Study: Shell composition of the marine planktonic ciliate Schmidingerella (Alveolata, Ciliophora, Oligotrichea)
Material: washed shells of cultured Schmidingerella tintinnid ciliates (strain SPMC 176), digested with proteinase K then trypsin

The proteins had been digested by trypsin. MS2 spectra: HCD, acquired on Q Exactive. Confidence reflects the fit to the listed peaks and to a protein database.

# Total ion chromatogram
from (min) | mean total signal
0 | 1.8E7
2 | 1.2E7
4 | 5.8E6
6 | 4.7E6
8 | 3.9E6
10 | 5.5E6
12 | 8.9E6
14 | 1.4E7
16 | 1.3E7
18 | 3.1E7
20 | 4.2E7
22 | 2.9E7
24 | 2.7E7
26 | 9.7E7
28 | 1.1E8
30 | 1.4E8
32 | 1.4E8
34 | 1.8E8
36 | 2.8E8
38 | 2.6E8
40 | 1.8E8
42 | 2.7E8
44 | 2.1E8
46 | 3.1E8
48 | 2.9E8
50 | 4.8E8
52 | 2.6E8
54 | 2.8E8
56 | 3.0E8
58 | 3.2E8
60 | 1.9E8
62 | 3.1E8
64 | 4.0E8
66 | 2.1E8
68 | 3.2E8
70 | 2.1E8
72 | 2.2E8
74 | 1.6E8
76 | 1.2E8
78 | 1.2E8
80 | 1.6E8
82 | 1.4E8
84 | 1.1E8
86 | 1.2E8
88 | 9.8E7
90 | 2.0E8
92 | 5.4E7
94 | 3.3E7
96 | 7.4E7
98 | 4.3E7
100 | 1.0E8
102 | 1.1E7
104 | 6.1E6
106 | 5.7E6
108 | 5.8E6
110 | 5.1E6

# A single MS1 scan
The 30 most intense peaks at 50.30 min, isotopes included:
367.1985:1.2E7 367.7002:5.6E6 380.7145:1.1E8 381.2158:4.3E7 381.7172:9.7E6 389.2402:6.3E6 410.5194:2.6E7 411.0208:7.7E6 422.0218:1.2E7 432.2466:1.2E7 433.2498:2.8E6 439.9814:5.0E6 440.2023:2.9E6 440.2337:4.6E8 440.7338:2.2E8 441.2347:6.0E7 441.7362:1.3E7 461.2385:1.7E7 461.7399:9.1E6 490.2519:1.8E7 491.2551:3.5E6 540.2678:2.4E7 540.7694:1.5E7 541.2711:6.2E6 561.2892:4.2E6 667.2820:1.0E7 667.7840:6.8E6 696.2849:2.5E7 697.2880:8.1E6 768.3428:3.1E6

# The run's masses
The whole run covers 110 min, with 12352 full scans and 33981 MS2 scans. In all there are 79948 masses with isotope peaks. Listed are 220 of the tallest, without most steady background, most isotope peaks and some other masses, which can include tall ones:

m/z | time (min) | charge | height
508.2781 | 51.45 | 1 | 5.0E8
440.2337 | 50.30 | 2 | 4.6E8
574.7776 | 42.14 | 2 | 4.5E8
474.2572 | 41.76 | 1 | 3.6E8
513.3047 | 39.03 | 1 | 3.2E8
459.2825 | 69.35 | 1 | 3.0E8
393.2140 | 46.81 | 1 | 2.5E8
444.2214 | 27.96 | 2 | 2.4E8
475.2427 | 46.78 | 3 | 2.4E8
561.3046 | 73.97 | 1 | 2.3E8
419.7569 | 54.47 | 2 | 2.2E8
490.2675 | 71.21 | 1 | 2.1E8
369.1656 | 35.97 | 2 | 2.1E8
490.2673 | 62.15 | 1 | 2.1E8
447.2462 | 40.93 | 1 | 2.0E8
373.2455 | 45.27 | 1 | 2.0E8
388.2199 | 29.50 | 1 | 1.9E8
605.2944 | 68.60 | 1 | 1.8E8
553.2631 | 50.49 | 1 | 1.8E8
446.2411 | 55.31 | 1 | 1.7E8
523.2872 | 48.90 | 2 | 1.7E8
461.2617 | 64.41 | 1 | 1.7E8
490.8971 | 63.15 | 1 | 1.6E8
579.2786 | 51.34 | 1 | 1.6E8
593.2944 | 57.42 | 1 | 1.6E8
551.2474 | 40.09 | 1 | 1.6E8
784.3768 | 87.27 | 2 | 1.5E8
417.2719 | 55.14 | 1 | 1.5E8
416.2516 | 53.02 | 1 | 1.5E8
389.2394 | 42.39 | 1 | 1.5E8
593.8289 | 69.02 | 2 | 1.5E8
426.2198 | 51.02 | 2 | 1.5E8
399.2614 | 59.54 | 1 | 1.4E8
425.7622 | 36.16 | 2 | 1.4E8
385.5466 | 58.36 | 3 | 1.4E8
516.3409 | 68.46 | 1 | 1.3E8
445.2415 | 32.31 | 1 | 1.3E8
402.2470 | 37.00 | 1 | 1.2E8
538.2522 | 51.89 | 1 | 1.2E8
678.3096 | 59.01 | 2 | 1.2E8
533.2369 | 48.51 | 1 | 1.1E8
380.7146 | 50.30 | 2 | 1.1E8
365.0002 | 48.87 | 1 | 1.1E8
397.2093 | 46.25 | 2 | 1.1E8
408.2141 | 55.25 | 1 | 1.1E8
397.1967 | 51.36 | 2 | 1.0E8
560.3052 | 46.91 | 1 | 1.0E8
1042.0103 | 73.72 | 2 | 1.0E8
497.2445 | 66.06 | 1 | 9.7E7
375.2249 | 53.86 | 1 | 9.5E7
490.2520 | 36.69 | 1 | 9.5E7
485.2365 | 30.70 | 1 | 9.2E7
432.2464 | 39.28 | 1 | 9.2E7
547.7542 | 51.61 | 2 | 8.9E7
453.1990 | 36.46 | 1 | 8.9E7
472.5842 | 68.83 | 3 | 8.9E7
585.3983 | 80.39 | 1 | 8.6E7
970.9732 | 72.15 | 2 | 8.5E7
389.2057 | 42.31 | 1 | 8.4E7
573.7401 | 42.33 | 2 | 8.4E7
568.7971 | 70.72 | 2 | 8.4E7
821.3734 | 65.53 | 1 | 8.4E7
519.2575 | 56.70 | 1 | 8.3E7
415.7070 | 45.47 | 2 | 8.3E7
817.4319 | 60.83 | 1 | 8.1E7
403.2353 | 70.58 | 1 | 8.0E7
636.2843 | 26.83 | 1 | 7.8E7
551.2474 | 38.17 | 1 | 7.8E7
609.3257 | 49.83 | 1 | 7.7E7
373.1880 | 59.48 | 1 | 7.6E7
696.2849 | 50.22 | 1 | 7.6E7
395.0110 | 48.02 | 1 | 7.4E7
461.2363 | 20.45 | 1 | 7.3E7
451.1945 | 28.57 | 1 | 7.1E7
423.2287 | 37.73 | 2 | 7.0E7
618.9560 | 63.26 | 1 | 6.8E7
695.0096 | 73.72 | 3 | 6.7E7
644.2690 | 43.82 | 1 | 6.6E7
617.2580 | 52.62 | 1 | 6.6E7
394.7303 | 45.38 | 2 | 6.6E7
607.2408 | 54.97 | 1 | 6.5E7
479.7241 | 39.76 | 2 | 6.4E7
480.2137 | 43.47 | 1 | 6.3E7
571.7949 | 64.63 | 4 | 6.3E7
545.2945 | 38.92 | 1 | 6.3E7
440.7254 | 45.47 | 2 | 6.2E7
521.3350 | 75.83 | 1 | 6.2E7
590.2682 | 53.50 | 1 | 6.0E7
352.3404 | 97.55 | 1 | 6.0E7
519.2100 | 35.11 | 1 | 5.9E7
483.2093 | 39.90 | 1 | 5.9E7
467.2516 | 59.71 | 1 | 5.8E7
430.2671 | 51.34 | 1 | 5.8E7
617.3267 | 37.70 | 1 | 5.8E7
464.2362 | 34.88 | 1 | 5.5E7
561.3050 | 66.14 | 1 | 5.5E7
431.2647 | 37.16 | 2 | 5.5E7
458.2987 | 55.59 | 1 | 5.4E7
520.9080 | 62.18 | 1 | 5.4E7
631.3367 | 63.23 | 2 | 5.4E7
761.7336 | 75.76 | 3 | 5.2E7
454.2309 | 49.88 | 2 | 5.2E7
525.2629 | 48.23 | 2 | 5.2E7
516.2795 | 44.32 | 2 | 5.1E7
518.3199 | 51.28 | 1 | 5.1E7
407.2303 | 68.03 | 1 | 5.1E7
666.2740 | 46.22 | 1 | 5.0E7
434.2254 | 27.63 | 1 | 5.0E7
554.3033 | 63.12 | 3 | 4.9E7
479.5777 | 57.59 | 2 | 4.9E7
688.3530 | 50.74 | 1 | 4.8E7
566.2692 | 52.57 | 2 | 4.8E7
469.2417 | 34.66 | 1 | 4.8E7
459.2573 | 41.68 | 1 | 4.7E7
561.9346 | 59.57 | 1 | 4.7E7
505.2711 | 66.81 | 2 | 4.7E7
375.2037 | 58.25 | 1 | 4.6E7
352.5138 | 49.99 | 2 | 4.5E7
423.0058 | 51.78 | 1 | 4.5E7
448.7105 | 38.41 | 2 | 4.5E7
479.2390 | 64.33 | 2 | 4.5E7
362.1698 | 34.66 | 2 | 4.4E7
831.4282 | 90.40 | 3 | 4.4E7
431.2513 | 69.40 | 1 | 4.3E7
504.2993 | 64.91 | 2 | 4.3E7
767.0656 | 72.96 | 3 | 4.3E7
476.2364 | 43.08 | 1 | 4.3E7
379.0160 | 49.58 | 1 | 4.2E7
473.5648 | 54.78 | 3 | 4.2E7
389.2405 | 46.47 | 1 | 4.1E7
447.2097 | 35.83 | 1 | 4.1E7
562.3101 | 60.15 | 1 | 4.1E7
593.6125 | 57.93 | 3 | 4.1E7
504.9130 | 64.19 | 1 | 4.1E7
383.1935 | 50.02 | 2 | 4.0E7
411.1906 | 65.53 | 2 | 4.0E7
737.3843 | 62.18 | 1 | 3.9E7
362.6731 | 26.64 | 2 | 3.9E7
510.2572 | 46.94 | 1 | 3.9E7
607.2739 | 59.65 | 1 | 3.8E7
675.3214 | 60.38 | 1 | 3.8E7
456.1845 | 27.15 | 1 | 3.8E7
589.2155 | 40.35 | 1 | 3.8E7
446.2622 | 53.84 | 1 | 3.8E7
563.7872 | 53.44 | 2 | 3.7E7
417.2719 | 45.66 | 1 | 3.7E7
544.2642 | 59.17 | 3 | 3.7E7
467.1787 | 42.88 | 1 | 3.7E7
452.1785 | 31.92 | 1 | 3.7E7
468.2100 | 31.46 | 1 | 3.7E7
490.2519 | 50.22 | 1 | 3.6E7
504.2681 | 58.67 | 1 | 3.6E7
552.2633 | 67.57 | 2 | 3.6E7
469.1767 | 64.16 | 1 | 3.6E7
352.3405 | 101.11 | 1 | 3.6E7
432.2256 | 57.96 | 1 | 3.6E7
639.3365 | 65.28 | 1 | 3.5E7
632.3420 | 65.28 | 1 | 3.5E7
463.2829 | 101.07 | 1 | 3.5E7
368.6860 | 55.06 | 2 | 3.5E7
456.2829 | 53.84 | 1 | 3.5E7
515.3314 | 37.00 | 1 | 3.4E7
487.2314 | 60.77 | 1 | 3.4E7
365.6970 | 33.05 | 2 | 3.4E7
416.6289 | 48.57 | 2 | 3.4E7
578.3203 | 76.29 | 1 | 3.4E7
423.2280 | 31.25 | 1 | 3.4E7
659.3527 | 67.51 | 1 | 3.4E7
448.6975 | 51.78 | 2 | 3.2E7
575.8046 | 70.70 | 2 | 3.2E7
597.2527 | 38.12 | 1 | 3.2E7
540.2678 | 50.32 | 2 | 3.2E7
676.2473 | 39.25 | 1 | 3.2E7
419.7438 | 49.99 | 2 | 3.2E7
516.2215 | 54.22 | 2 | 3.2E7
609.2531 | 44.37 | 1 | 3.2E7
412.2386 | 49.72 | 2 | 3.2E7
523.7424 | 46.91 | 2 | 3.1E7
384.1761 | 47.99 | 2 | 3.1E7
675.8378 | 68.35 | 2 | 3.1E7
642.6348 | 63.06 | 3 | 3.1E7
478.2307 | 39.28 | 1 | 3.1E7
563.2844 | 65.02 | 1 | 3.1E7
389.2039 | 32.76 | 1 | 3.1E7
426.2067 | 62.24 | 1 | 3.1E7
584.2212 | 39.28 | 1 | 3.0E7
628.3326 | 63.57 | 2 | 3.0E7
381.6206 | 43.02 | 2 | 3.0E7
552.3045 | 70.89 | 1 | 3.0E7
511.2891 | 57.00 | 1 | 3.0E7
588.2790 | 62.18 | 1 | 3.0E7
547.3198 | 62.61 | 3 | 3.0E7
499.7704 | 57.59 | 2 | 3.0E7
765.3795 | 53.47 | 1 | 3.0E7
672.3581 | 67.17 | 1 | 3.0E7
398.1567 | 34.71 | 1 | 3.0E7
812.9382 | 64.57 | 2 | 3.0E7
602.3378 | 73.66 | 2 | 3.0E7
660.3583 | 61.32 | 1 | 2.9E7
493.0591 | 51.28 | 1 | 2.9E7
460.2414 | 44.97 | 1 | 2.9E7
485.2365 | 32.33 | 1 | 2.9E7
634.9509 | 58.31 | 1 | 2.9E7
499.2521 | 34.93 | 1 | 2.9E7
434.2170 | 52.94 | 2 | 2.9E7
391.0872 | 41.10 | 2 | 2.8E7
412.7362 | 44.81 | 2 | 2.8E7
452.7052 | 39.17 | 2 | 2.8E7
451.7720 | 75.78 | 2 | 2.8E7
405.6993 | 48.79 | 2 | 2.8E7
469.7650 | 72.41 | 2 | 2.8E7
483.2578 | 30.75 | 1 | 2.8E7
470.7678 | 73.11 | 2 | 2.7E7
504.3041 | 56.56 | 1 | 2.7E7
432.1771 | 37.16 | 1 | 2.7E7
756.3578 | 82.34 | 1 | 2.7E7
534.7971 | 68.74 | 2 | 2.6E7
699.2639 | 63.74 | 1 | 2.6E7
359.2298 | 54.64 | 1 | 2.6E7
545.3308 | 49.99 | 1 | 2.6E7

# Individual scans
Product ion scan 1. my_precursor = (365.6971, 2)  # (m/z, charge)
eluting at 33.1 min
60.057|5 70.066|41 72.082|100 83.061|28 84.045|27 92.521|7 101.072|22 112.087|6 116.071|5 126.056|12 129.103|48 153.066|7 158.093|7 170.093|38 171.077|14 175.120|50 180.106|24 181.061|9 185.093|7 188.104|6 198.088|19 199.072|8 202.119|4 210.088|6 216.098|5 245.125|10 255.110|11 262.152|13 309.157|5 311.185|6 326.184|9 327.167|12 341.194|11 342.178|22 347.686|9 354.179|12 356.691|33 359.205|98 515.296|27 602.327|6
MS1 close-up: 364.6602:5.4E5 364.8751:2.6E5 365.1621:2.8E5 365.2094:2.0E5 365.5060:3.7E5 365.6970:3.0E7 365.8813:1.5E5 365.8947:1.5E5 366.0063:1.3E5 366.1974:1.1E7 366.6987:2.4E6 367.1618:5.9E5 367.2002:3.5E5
Best hit: QSGVPSR (very strong)
Fragment ions:
mz,ion
70.066,imm P
72.082,imm V
84.045,imm Q-NH3
101.072,a1
112.087,imm R-NH3
158.093,y1-NH3
175.120,y1
185.093,PS internal
188.104,a2
198.088,b2-H2O
199.072,b2-NH3
216.098,b2
245.125,a3
255.110,b3-H2O
262.152,y2
341.194,y3-H2O
342.178,y3-NH3
354.179,b4-H2O
356.691,precursor-H2O^2
359.205,y3
515.296,y5
602.327,y6

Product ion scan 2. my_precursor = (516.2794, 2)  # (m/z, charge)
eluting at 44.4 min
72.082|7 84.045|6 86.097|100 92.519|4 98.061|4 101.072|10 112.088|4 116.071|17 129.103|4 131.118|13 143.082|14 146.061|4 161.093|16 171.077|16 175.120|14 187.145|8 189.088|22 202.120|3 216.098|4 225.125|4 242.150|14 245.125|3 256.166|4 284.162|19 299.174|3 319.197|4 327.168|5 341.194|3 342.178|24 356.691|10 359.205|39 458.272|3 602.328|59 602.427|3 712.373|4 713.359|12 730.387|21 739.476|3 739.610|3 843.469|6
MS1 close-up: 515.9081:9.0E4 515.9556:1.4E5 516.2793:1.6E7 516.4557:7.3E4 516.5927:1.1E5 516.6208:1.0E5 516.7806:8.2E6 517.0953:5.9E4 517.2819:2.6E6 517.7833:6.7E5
Against scan 1, this peptide measures about 301.16 Da heavier. The peaks in common include scan 1's y1, y3 and y6.
Best hit: STLQSGVPSR (very strong)
Fragment ions:
mz,ion
72.082,imm V
84.045,imm Q-NH3
86.097,imm L/I
101.072,imm Q
112.088,imm R-NH3
161.093,a2
171.077,b2-H2O
175.120,y1
189.088,b2
216.098,QS internal
242.150,LQ internal
245.125,y2-NH3
284.162,b3-H2O
341.194,y3-H2O
342.178,y3-NH3
356.691,y7-H2O^2
359.205,y3
458.272,y4
602.328,y6
712.373,y7-H2O
713.359,y7-NH3
730.387,y7
843.469,y8

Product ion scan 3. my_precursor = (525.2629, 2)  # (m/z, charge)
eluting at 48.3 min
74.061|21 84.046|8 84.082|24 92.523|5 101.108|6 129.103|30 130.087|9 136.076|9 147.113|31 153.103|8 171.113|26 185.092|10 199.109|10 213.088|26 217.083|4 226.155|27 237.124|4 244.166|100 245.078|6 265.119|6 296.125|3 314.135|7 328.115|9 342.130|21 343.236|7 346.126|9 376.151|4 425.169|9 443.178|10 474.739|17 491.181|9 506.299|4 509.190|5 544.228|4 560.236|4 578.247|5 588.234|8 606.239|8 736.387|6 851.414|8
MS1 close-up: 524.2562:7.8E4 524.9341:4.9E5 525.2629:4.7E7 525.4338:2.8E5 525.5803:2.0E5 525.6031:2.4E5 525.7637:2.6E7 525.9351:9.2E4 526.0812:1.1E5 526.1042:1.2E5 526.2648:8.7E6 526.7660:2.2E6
Best hit: TPDETYVPK (very strong)
Fragment ions:
mz,ion
74.061,a1
84.046,imm E-H2O
84.082,imm K-NH3
101.108,imm K
129.103,y1-H2O
130.087,y1-NH3
136.076,imm Y
147.113,y1
171.113,a2
185.092,PD-CO internal
199.109,b2
213.088,PD internal
217.083,DE-CO internal
226.155,y2-H2O
237.124,TY-CO internal
244.166,y2
245.078,DE internal
265.119,TY internal
296.125,b3-H2O
314.135,b3
328.115,DET-H2O internal
342.130,PDE internal
343.236,y3
346.126,DET internal
425.169,b4-H2O
443.178,b4
474.739,y8^2
506.299,y4
509.190,DETY internal
544.228,b5
606.239,PDETY internal
736.387,y6
851.414,y7

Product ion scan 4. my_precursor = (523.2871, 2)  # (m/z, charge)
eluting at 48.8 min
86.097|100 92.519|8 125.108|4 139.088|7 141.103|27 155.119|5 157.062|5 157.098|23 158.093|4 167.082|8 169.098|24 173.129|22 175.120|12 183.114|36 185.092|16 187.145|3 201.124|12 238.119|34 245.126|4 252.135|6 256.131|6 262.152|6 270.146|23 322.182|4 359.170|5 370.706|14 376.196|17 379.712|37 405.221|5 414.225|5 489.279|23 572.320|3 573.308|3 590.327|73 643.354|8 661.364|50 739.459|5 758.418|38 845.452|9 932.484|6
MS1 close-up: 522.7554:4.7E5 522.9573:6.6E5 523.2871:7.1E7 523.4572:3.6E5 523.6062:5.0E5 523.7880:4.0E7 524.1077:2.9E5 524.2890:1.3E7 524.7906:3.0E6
Best hit: LSSPATLNSR (very strong)
Fragment ions:
mz,ion
86.097,imm L/I
141.103,PA-CO internal
157.098,SP-CO internal
158.093,y1-NH3
167.082,SP-H2O internal
169.098,PA internal
173.129,a2
175.120,y1
183.114,b2-H2O
185.092,SP internal
201.124,b2
238.119,SPA-H2O internal
245.126,y2-NH3
256.131,SPA internal
262.152,y2
270.146,b3-H2O
322.182,y6-H2O^2
359.170,y3-NH3
370.706,y7-H2O^2
376.196,y3
379.712,y7^2
414.225,y8-H2O^2
489.279,y4
572.320,y5-H2O
590.327,y5
643.354,y6-H2O
661.364,y6
758.418,y7
845.452,y8
932.484,y9

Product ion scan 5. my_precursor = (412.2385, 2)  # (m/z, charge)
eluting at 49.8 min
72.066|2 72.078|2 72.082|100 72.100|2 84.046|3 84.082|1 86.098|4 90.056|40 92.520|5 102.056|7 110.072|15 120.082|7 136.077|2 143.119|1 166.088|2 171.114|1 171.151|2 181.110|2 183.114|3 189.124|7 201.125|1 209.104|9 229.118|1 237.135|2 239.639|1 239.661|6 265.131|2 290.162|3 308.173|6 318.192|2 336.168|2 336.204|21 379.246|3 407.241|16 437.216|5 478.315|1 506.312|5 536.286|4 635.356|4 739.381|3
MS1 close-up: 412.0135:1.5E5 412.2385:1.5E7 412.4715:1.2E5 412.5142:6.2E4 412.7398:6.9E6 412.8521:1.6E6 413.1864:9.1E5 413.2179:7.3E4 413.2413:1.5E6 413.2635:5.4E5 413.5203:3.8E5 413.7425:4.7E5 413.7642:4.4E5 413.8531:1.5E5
Best hit: VVHAVEVA (strong)
Fragment ions:
mz,ion
72.082,imm V
84.046,imm E-H2O
90.056,y1
102.056,imm E
110.072,imm H
171.114,y2-H2O
171.151,a2
181.110,HA-CO internal
189.124,y2
201.125,VE-CO internal
209.104,HA internal
229.118,VE internal
237.135,VH internal
308.173,VHA internal
318.192,b3-H2O
336.204,b3
379.246,a4
407.241,b4
437.216,HAVE internal
478.315,a5
506.312,b5
635.356,b6

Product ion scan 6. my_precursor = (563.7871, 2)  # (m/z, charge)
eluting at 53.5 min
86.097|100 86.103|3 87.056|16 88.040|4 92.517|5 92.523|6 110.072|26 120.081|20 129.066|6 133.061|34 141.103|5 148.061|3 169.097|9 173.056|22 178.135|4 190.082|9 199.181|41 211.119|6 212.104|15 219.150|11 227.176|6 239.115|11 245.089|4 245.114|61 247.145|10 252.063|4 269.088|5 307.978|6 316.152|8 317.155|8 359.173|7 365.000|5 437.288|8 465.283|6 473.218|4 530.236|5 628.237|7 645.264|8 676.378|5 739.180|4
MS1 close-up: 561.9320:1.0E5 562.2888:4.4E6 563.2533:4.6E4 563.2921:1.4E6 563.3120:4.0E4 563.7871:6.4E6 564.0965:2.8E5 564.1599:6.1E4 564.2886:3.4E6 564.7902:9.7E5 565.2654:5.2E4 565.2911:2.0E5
Best hit: IITHPNFNGN (very strong)
Fragment ions:
mz,ion
86.097,imm L/I
87.056,imm N
110.072,imm H
120.081,imm F
133.061,y1
173.056,y2-NH3
190.082,y2
199.181,a2
211.119,TH-CO internal
212.104,PN internal
227.176,b2
239.115,TH internal
359.173,PNF internal
437.288,a4
465.283,b4
473.218,PNFN internal
530.236,PNFNG internal
645.264,y6-NH3
676.378,b6

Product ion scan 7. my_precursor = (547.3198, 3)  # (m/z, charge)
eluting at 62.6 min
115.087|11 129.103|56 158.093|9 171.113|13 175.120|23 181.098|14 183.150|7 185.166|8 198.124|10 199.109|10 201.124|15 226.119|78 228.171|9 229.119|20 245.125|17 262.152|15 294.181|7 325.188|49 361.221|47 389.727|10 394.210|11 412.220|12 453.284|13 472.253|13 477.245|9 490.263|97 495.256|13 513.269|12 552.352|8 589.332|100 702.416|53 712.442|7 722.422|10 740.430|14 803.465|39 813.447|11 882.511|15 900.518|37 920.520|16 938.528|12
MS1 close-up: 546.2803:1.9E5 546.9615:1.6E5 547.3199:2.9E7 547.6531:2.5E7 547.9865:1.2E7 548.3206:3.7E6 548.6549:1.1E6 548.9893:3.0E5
Best hit: KVPQVSTPTLVEVSR (very strong)
Fragment ions:
mz,ion
158.093,y1-NH3
171.113,TP-CO internal
175.120,y1
181.098,TP-H2O internal
198.124,PQ-CO internal
199.109,TP internal
201.124,VE-CO internal
226.119,PQ internal
228.171,b2
229.119,VE internal
245.125,y2-NH3
262.152,y2
325.188,VPQ internal
361.221,y3
412.220,PQVS internal
453.284,b4
472.253,y4-H2O
490.263,y4
513.269,PQVST internal
552.352,b5
589.332,y5
702.416,y6
712.442,a7
722.422,b7-H2O
740.430,b7
803.465,y7
882.511,y8-H2O
900.518,y8
920.520,b9-H2O
938.528,b9

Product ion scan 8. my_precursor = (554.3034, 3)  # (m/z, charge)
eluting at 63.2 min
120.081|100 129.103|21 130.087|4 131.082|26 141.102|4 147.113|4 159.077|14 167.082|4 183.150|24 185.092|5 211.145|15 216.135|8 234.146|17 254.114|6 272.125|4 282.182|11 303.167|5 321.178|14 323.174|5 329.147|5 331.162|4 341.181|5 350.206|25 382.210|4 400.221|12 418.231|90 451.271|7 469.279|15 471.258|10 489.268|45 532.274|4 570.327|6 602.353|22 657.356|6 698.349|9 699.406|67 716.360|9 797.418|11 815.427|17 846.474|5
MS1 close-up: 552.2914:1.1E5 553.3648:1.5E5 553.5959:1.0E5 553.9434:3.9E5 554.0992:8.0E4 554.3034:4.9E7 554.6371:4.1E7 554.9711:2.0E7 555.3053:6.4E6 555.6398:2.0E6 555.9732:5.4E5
Best hit: SASTKGPSVFPLAPSSK (very strong)
Fragment ions:
mz,ion
120.081,imm F
129.103,y1-H2O
130.087,y1-NH3
131.082,a2
147.113,y1
159.077,b2
167.082,PS-H2O internal
183.150,PL-CO internal
185.092,PS internal
211.145,PL internal
216.135,y2-H2O
234.146,y2
254.114,PSS-H2O internal
272.125,PSS internal
282.182,PLA internal
303.167,y3-H2O
321.178,y3
329.147,b4-H2O
341.181,GPSV internal
350.206,y7^2
400.221,y4-H2O
418.231,y4
471.258,y5-H2O
489.268,y5
532.274,b6
602.353,y6
698.349,b8-H2O
699.406,y7
716.360,b8
797.418,b9-H2O
815.427,b9
846.474,y8

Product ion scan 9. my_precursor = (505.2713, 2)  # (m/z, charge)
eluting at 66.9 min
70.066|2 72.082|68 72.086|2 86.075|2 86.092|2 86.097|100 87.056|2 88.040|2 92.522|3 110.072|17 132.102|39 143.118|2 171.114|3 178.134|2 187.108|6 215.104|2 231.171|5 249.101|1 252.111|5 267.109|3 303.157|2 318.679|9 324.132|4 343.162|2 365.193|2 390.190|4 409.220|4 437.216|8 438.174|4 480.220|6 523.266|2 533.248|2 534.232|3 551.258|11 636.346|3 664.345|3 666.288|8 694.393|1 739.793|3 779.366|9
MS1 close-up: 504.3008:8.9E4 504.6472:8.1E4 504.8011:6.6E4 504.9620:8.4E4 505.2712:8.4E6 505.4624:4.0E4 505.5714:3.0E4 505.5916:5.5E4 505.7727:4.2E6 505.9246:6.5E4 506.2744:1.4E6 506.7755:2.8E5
Best hit: LGEHNIDVL (very strong)
Fragment ions:
mz,ion
72.082,imm V
86.097,imm L/I
87.056,imm N
88.040,imm D
110.072,imm H
132.102,y1
143.118,a2
171.114,b2
187.108,DV-CO internal
215.104,DV internal
231.171,y2
249.101,EH-H2O internal
252.111,HN internal
267.109,EH internal
324.132,GEH internal
343.162,NID internal
365.193,HNI internal
390.190,b7^2
409.220,a4
437.216,b4
438.174,GEHN internal
480.220,HNID internal
523.266,a5
533.248,b5-H2O
534.232,b5-NH3
551.258,b5
636.346,a6
664.345,b6
779.366,b7

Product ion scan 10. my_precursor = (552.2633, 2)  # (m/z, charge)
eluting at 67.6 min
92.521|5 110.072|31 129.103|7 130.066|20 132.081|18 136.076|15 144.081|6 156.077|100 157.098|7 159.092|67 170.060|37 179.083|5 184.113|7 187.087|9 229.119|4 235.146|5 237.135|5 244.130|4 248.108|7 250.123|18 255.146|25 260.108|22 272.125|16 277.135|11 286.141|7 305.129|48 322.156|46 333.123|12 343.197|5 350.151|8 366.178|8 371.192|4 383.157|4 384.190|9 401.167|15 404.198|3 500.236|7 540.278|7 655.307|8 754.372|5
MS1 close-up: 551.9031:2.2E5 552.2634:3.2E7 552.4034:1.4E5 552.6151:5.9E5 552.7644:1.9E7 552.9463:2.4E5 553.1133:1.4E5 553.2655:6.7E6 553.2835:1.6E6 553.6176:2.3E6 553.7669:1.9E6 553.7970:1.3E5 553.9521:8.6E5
Best hit: WYVDGVEVH (very strong)
Fragment ions:
mz,ion
110.072,imm H
129.103,GV-CO internal
136.076,imm Y
156.077,y1
157.098,GV internal
159.092,imm W
229.119,VE internal
237.135,y2-H2O
255.146,y2
272.125,VDG internal
286.141,GVE internal
322.156,a2
350.151,b2
366.178,y3-H2O
371.192,VDGV internal
384.190,y3
401.167,DGVE internal
540.278,y5
655.307,y6
754.372,y7

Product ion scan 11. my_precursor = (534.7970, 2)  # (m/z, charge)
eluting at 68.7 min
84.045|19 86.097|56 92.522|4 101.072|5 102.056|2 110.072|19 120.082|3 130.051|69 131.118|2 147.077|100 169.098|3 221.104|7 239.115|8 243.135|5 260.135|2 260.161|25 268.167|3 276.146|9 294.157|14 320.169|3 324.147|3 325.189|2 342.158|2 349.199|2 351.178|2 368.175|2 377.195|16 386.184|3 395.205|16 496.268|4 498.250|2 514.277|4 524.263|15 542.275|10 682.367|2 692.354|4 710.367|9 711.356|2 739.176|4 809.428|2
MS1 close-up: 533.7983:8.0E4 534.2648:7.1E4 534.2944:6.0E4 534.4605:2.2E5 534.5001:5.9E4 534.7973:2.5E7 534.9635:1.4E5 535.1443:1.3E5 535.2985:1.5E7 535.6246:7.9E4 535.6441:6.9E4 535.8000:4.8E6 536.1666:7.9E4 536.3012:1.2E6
Best hit: ERKTFFLQ (moderate)
Fragment ions:
mz,ion
84.045,imm E-H2O
86.097,imm L/I
101.072,imm Q
102.056,a1
120.082,imm F
130.051,y1-NH3
147.077,y1
243.135,y2-NH3
260.161,y2
809.428,b6

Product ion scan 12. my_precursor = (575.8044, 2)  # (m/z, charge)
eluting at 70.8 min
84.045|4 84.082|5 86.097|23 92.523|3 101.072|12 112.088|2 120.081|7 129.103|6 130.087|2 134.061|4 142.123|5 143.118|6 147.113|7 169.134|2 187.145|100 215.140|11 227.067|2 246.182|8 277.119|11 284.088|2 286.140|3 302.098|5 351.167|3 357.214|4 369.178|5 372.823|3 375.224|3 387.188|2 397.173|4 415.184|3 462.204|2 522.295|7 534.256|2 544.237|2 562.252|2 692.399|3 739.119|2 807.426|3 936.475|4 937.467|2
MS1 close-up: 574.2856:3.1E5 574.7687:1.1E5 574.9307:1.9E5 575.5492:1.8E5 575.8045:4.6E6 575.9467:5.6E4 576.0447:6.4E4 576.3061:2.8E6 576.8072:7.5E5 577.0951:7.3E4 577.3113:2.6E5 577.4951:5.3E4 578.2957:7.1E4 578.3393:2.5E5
Best hit: TIEDGIFEVK (very strong)
Fragment ions:
mz,ion
84.045,imm E-H2O
84.082,imm K-NH3
86.097,imm L/I
120.081,imm F
129.103,y1-H2O
130.087,y1-NH3
147.113,y1
187.145,a2
215.140,b2
246.182,y2
277.119,FE internal
284.088,EDG-H2O internal
286.140,DGI internal
302.098,EDG internal
357.214,y3-H2O
375.224,y3
415.184,IEDG internal
522.295,y4
692.399,y6
807.426,y7
936.475,y8

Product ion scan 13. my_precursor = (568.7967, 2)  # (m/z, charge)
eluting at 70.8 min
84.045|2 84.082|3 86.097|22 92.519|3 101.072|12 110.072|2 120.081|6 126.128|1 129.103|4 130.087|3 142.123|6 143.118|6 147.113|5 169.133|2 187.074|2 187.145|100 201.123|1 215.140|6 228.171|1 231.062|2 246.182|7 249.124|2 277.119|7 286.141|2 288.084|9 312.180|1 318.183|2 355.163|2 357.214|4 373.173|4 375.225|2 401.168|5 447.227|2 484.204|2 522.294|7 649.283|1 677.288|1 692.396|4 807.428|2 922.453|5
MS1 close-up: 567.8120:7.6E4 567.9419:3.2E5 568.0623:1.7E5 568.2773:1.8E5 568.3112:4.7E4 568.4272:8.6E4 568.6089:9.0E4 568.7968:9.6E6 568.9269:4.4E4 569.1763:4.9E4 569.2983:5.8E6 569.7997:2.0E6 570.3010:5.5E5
Best hit: TIDDGIFEVK (very strong)
Fragment ions:
mz,ion
84.045,imm E-H2O
84.082,imm K-NH3
86.097,imm L/I
120.081,imm F
129.103,y1-H2O
130.087,y1-NH3
147.113,y1
187.145,a2
215.140,b2
228.171,y2-H2O
231.062,DD internal
246.182,y2
249.124,FE-CO internal
277.119,FE internal
286.141,DGI internal
288.084,DDG internal
318.183,GIF internal
357.214,y3-H2O
375.225,y3
401.168,IDDG internal
447.227,GIFE internal
484.204,b5-H2O
522.294,y4
692.396,y6
807.428,y7
922.453,y8

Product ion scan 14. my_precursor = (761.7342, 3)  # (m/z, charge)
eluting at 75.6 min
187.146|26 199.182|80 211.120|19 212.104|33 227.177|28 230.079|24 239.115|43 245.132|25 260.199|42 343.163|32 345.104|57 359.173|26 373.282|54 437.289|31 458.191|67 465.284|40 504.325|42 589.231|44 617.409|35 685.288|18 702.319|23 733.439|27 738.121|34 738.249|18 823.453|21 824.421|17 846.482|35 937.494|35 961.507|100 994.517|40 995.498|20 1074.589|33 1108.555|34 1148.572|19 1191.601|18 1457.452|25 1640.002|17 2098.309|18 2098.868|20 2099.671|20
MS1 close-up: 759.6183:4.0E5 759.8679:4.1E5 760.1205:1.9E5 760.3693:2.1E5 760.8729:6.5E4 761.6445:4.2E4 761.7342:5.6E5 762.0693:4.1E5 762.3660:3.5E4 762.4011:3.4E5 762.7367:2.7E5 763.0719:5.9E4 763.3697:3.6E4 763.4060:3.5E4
Best hit: IITHPNFNGNTLDNDIMLIK (very strong)
Fragment ions:
mz,ion
187.146,y3^2
199.182,a2
211.120,TH-CO internal
212.104,PN internal
227.177,b2
230.079,DN internal
239.115,TH internal
245.132,IM internal
260.199,y2
343.163,LDN internal
345.104,DND internal
359.173,PNF internal
373.282,y3
437.289,a4
458.191,LDND internal
465.284,b4
504.325,y4
617.409,y5
823.453,b7
846.482,y7
937.494,b8
961.507,y8
994.517,b9
1074.589,y9
1108.555,b10
1191.601,b11-H2O

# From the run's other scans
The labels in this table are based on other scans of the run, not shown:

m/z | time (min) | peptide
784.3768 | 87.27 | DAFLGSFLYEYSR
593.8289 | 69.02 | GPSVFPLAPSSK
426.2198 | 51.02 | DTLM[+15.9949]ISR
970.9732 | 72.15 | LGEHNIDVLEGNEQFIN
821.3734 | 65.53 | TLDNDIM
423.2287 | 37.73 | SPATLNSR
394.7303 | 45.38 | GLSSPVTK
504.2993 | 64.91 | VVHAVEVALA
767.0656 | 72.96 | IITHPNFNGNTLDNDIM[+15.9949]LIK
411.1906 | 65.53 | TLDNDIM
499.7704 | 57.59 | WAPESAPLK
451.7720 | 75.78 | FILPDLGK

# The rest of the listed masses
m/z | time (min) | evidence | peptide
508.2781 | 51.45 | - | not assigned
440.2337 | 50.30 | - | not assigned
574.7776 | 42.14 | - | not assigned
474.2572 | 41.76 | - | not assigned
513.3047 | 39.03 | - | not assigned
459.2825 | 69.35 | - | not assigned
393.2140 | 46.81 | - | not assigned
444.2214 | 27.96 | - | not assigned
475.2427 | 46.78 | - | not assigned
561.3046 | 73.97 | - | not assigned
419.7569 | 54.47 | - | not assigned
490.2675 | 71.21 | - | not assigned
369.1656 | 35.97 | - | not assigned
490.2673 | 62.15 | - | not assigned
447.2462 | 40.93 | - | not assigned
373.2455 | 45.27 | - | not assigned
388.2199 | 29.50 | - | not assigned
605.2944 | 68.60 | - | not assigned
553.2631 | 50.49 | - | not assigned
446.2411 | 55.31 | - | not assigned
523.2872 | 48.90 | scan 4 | LSSPATLNSR
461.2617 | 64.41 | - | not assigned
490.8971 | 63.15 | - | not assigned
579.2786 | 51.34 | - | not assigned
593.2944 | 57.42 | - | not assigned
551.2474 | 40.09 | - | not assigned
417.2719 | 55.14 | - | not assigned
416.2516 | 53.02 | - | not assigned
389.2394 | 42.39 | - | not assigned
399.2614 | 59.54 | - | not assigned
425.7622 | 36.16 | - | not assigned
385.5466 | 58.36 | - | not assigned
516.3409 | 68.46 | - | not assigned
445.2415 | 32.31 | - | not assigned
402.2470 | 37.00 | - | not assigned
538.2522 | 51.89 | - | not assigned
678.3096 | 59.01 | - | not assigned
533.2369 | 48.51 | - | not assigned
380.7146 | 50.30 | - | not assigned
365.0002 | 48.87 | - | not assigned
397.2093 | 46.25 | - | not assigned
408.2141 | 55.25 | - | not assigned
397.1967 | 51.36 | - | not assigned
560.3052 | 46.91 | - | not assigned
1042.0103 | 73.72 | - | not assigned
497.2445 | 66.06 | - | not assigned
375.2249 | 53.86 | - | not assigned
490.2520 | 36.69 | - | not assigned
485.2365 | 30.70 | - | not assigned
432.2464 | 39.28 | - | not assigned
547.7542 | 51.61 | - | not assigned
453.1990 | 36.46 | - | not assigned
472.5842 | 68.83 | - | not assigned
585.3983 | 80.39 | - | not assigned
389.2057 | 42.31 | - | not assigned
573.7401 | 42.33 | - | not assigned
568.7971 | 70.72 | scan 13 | TIDDGIFEVK
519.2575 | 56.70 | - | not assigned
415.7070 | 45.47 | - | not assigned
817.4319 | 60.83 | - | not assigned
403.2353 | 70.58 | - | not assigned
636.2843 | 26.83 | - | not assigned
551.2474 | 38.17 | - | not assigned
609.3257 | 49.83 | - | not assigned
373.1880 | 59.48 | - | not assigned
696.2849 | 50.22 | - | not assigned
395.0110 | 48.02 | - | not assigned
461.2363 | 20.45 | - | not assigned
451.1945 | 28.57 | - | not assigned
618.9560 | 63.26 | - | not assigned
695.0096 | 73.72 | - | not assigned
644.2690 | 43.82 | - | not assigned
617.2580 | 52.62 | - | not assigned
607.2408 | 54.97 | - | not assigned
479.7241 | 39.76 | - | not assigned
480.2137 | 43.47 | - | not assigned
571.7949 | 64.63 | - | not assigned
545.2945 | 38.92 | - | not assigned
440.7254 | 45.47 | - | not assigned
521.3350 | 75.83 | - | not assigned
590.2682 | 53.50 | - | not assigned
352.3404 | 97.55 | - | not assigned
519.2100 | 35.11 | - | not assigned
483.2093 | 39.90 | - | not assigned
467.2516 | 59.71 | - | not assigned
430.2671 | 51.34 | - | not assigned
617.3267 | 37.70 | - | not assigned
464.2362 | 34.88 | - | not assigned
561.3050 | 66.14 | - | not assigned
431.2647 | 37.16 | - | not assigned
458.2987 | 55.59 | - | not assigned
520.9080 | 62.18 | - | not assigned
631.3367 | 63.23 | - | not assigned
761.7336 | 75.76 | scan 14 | IITHPNFNGNTLDNDIMLIK
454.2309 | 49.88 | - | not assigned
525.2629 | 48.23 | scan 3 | TPDETYVPK
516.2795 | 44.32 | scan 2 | STLQSGVPSR
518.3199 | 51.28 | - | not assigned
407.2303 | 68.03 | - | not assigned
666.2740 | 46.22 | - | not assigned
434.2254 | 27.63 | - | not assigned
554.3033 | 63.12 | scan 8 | SASTKGPSVFPLAPSSK
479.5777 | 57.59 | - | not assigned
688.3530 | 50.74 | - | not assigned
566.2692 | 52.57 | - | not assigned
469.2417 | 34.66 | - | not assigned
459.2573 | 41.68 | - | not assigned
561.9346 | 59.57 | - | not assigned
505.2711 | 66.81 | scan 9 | LGEHNIDVL
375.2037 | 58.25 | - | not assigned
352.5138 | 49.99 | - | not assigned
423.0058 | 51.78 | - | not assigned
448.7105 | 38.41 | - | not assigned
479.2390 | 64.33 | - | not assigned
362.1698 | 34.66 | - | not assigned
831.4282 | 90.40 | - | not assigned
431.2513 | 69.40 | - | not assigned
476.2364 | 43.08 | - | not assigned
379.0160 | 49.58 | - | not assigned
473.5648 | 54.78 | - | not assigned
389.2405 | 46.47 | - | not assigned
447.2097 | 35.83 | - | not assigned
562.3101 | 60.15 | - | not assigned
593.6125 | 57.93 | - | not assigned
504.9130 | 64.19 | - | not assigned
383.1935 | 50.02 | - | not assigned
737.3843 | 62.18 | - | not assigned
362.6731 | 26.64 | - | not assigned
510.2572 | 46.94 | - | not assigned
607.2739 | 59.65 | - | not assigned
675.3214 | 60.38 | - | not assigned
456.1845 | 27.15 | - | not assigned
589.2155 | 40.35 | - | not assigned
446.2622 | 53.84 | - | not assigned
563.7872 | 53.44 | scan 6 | IITHPNFNGN
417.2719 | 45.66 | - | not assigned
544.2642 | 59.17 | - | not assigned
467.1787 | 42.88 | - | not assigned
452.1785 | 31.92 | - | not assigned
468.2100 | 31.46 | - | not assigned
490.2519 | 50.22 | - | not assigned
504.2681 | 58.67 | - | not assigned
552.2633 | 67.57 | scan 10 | WYVDGVEVH
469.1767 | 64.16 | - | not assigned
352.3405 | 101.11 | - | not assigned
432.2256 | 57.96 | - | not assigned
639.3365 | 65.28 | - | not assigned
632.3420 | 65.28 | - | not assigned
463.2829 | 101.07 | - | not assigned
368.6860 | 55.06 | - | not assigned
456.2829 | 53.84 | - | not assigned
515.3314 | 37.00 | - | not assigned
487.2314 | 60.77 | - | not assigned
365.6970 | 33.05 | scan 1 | QSGVPSR
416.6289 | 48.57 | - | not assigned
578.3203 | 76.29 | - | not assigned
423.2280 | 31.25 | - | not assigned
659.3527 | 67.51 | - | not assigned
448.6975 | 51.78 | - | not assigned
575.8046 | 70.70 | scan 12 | TIEDGIFEVK
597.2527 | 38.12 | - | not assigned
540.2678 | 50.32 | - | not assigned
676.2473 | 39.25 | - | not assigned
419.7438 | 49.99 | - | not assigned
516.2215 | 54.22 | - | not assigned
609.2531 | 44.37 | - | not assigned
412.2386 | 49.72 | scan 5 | VVHAVEVA
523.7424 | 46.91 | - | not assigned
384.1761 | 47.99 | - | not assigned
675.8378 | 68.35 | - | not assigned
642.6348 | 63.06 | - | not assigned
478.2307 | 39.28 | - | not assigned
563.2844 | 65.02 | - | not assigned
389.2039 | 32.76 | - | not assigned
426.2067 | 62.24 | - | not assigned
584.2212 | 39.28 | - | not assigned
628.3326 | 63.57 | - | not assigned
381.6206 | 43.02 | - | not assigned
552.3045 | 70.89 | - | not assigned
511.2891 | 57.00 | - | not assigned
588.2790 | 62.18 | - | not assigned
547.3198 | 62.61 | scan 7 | KVPQVSTPTLVEVSR
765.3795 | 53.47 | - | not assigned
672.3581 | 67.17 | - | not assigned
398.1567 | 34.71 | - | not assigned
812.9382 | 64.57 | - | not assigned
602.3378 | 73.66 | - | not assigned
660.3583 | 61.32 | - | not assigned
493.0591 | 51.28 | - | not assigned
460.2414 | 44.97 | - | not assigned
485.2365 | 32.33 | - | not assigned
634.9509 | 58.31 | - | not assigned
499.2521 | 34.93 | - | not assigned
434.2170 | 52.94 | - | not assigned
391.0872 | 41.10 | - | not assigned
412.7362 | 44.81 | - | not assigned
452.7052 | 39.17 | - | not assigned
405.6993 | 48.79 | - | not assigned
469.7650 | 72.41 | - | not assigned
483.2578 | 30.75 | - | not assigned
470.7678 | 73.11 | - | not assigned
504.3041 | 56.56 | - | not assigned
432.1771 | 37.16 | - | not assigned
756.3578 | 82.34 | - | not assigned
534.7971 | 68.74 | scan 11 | ERKTFFLQ (uncertain)
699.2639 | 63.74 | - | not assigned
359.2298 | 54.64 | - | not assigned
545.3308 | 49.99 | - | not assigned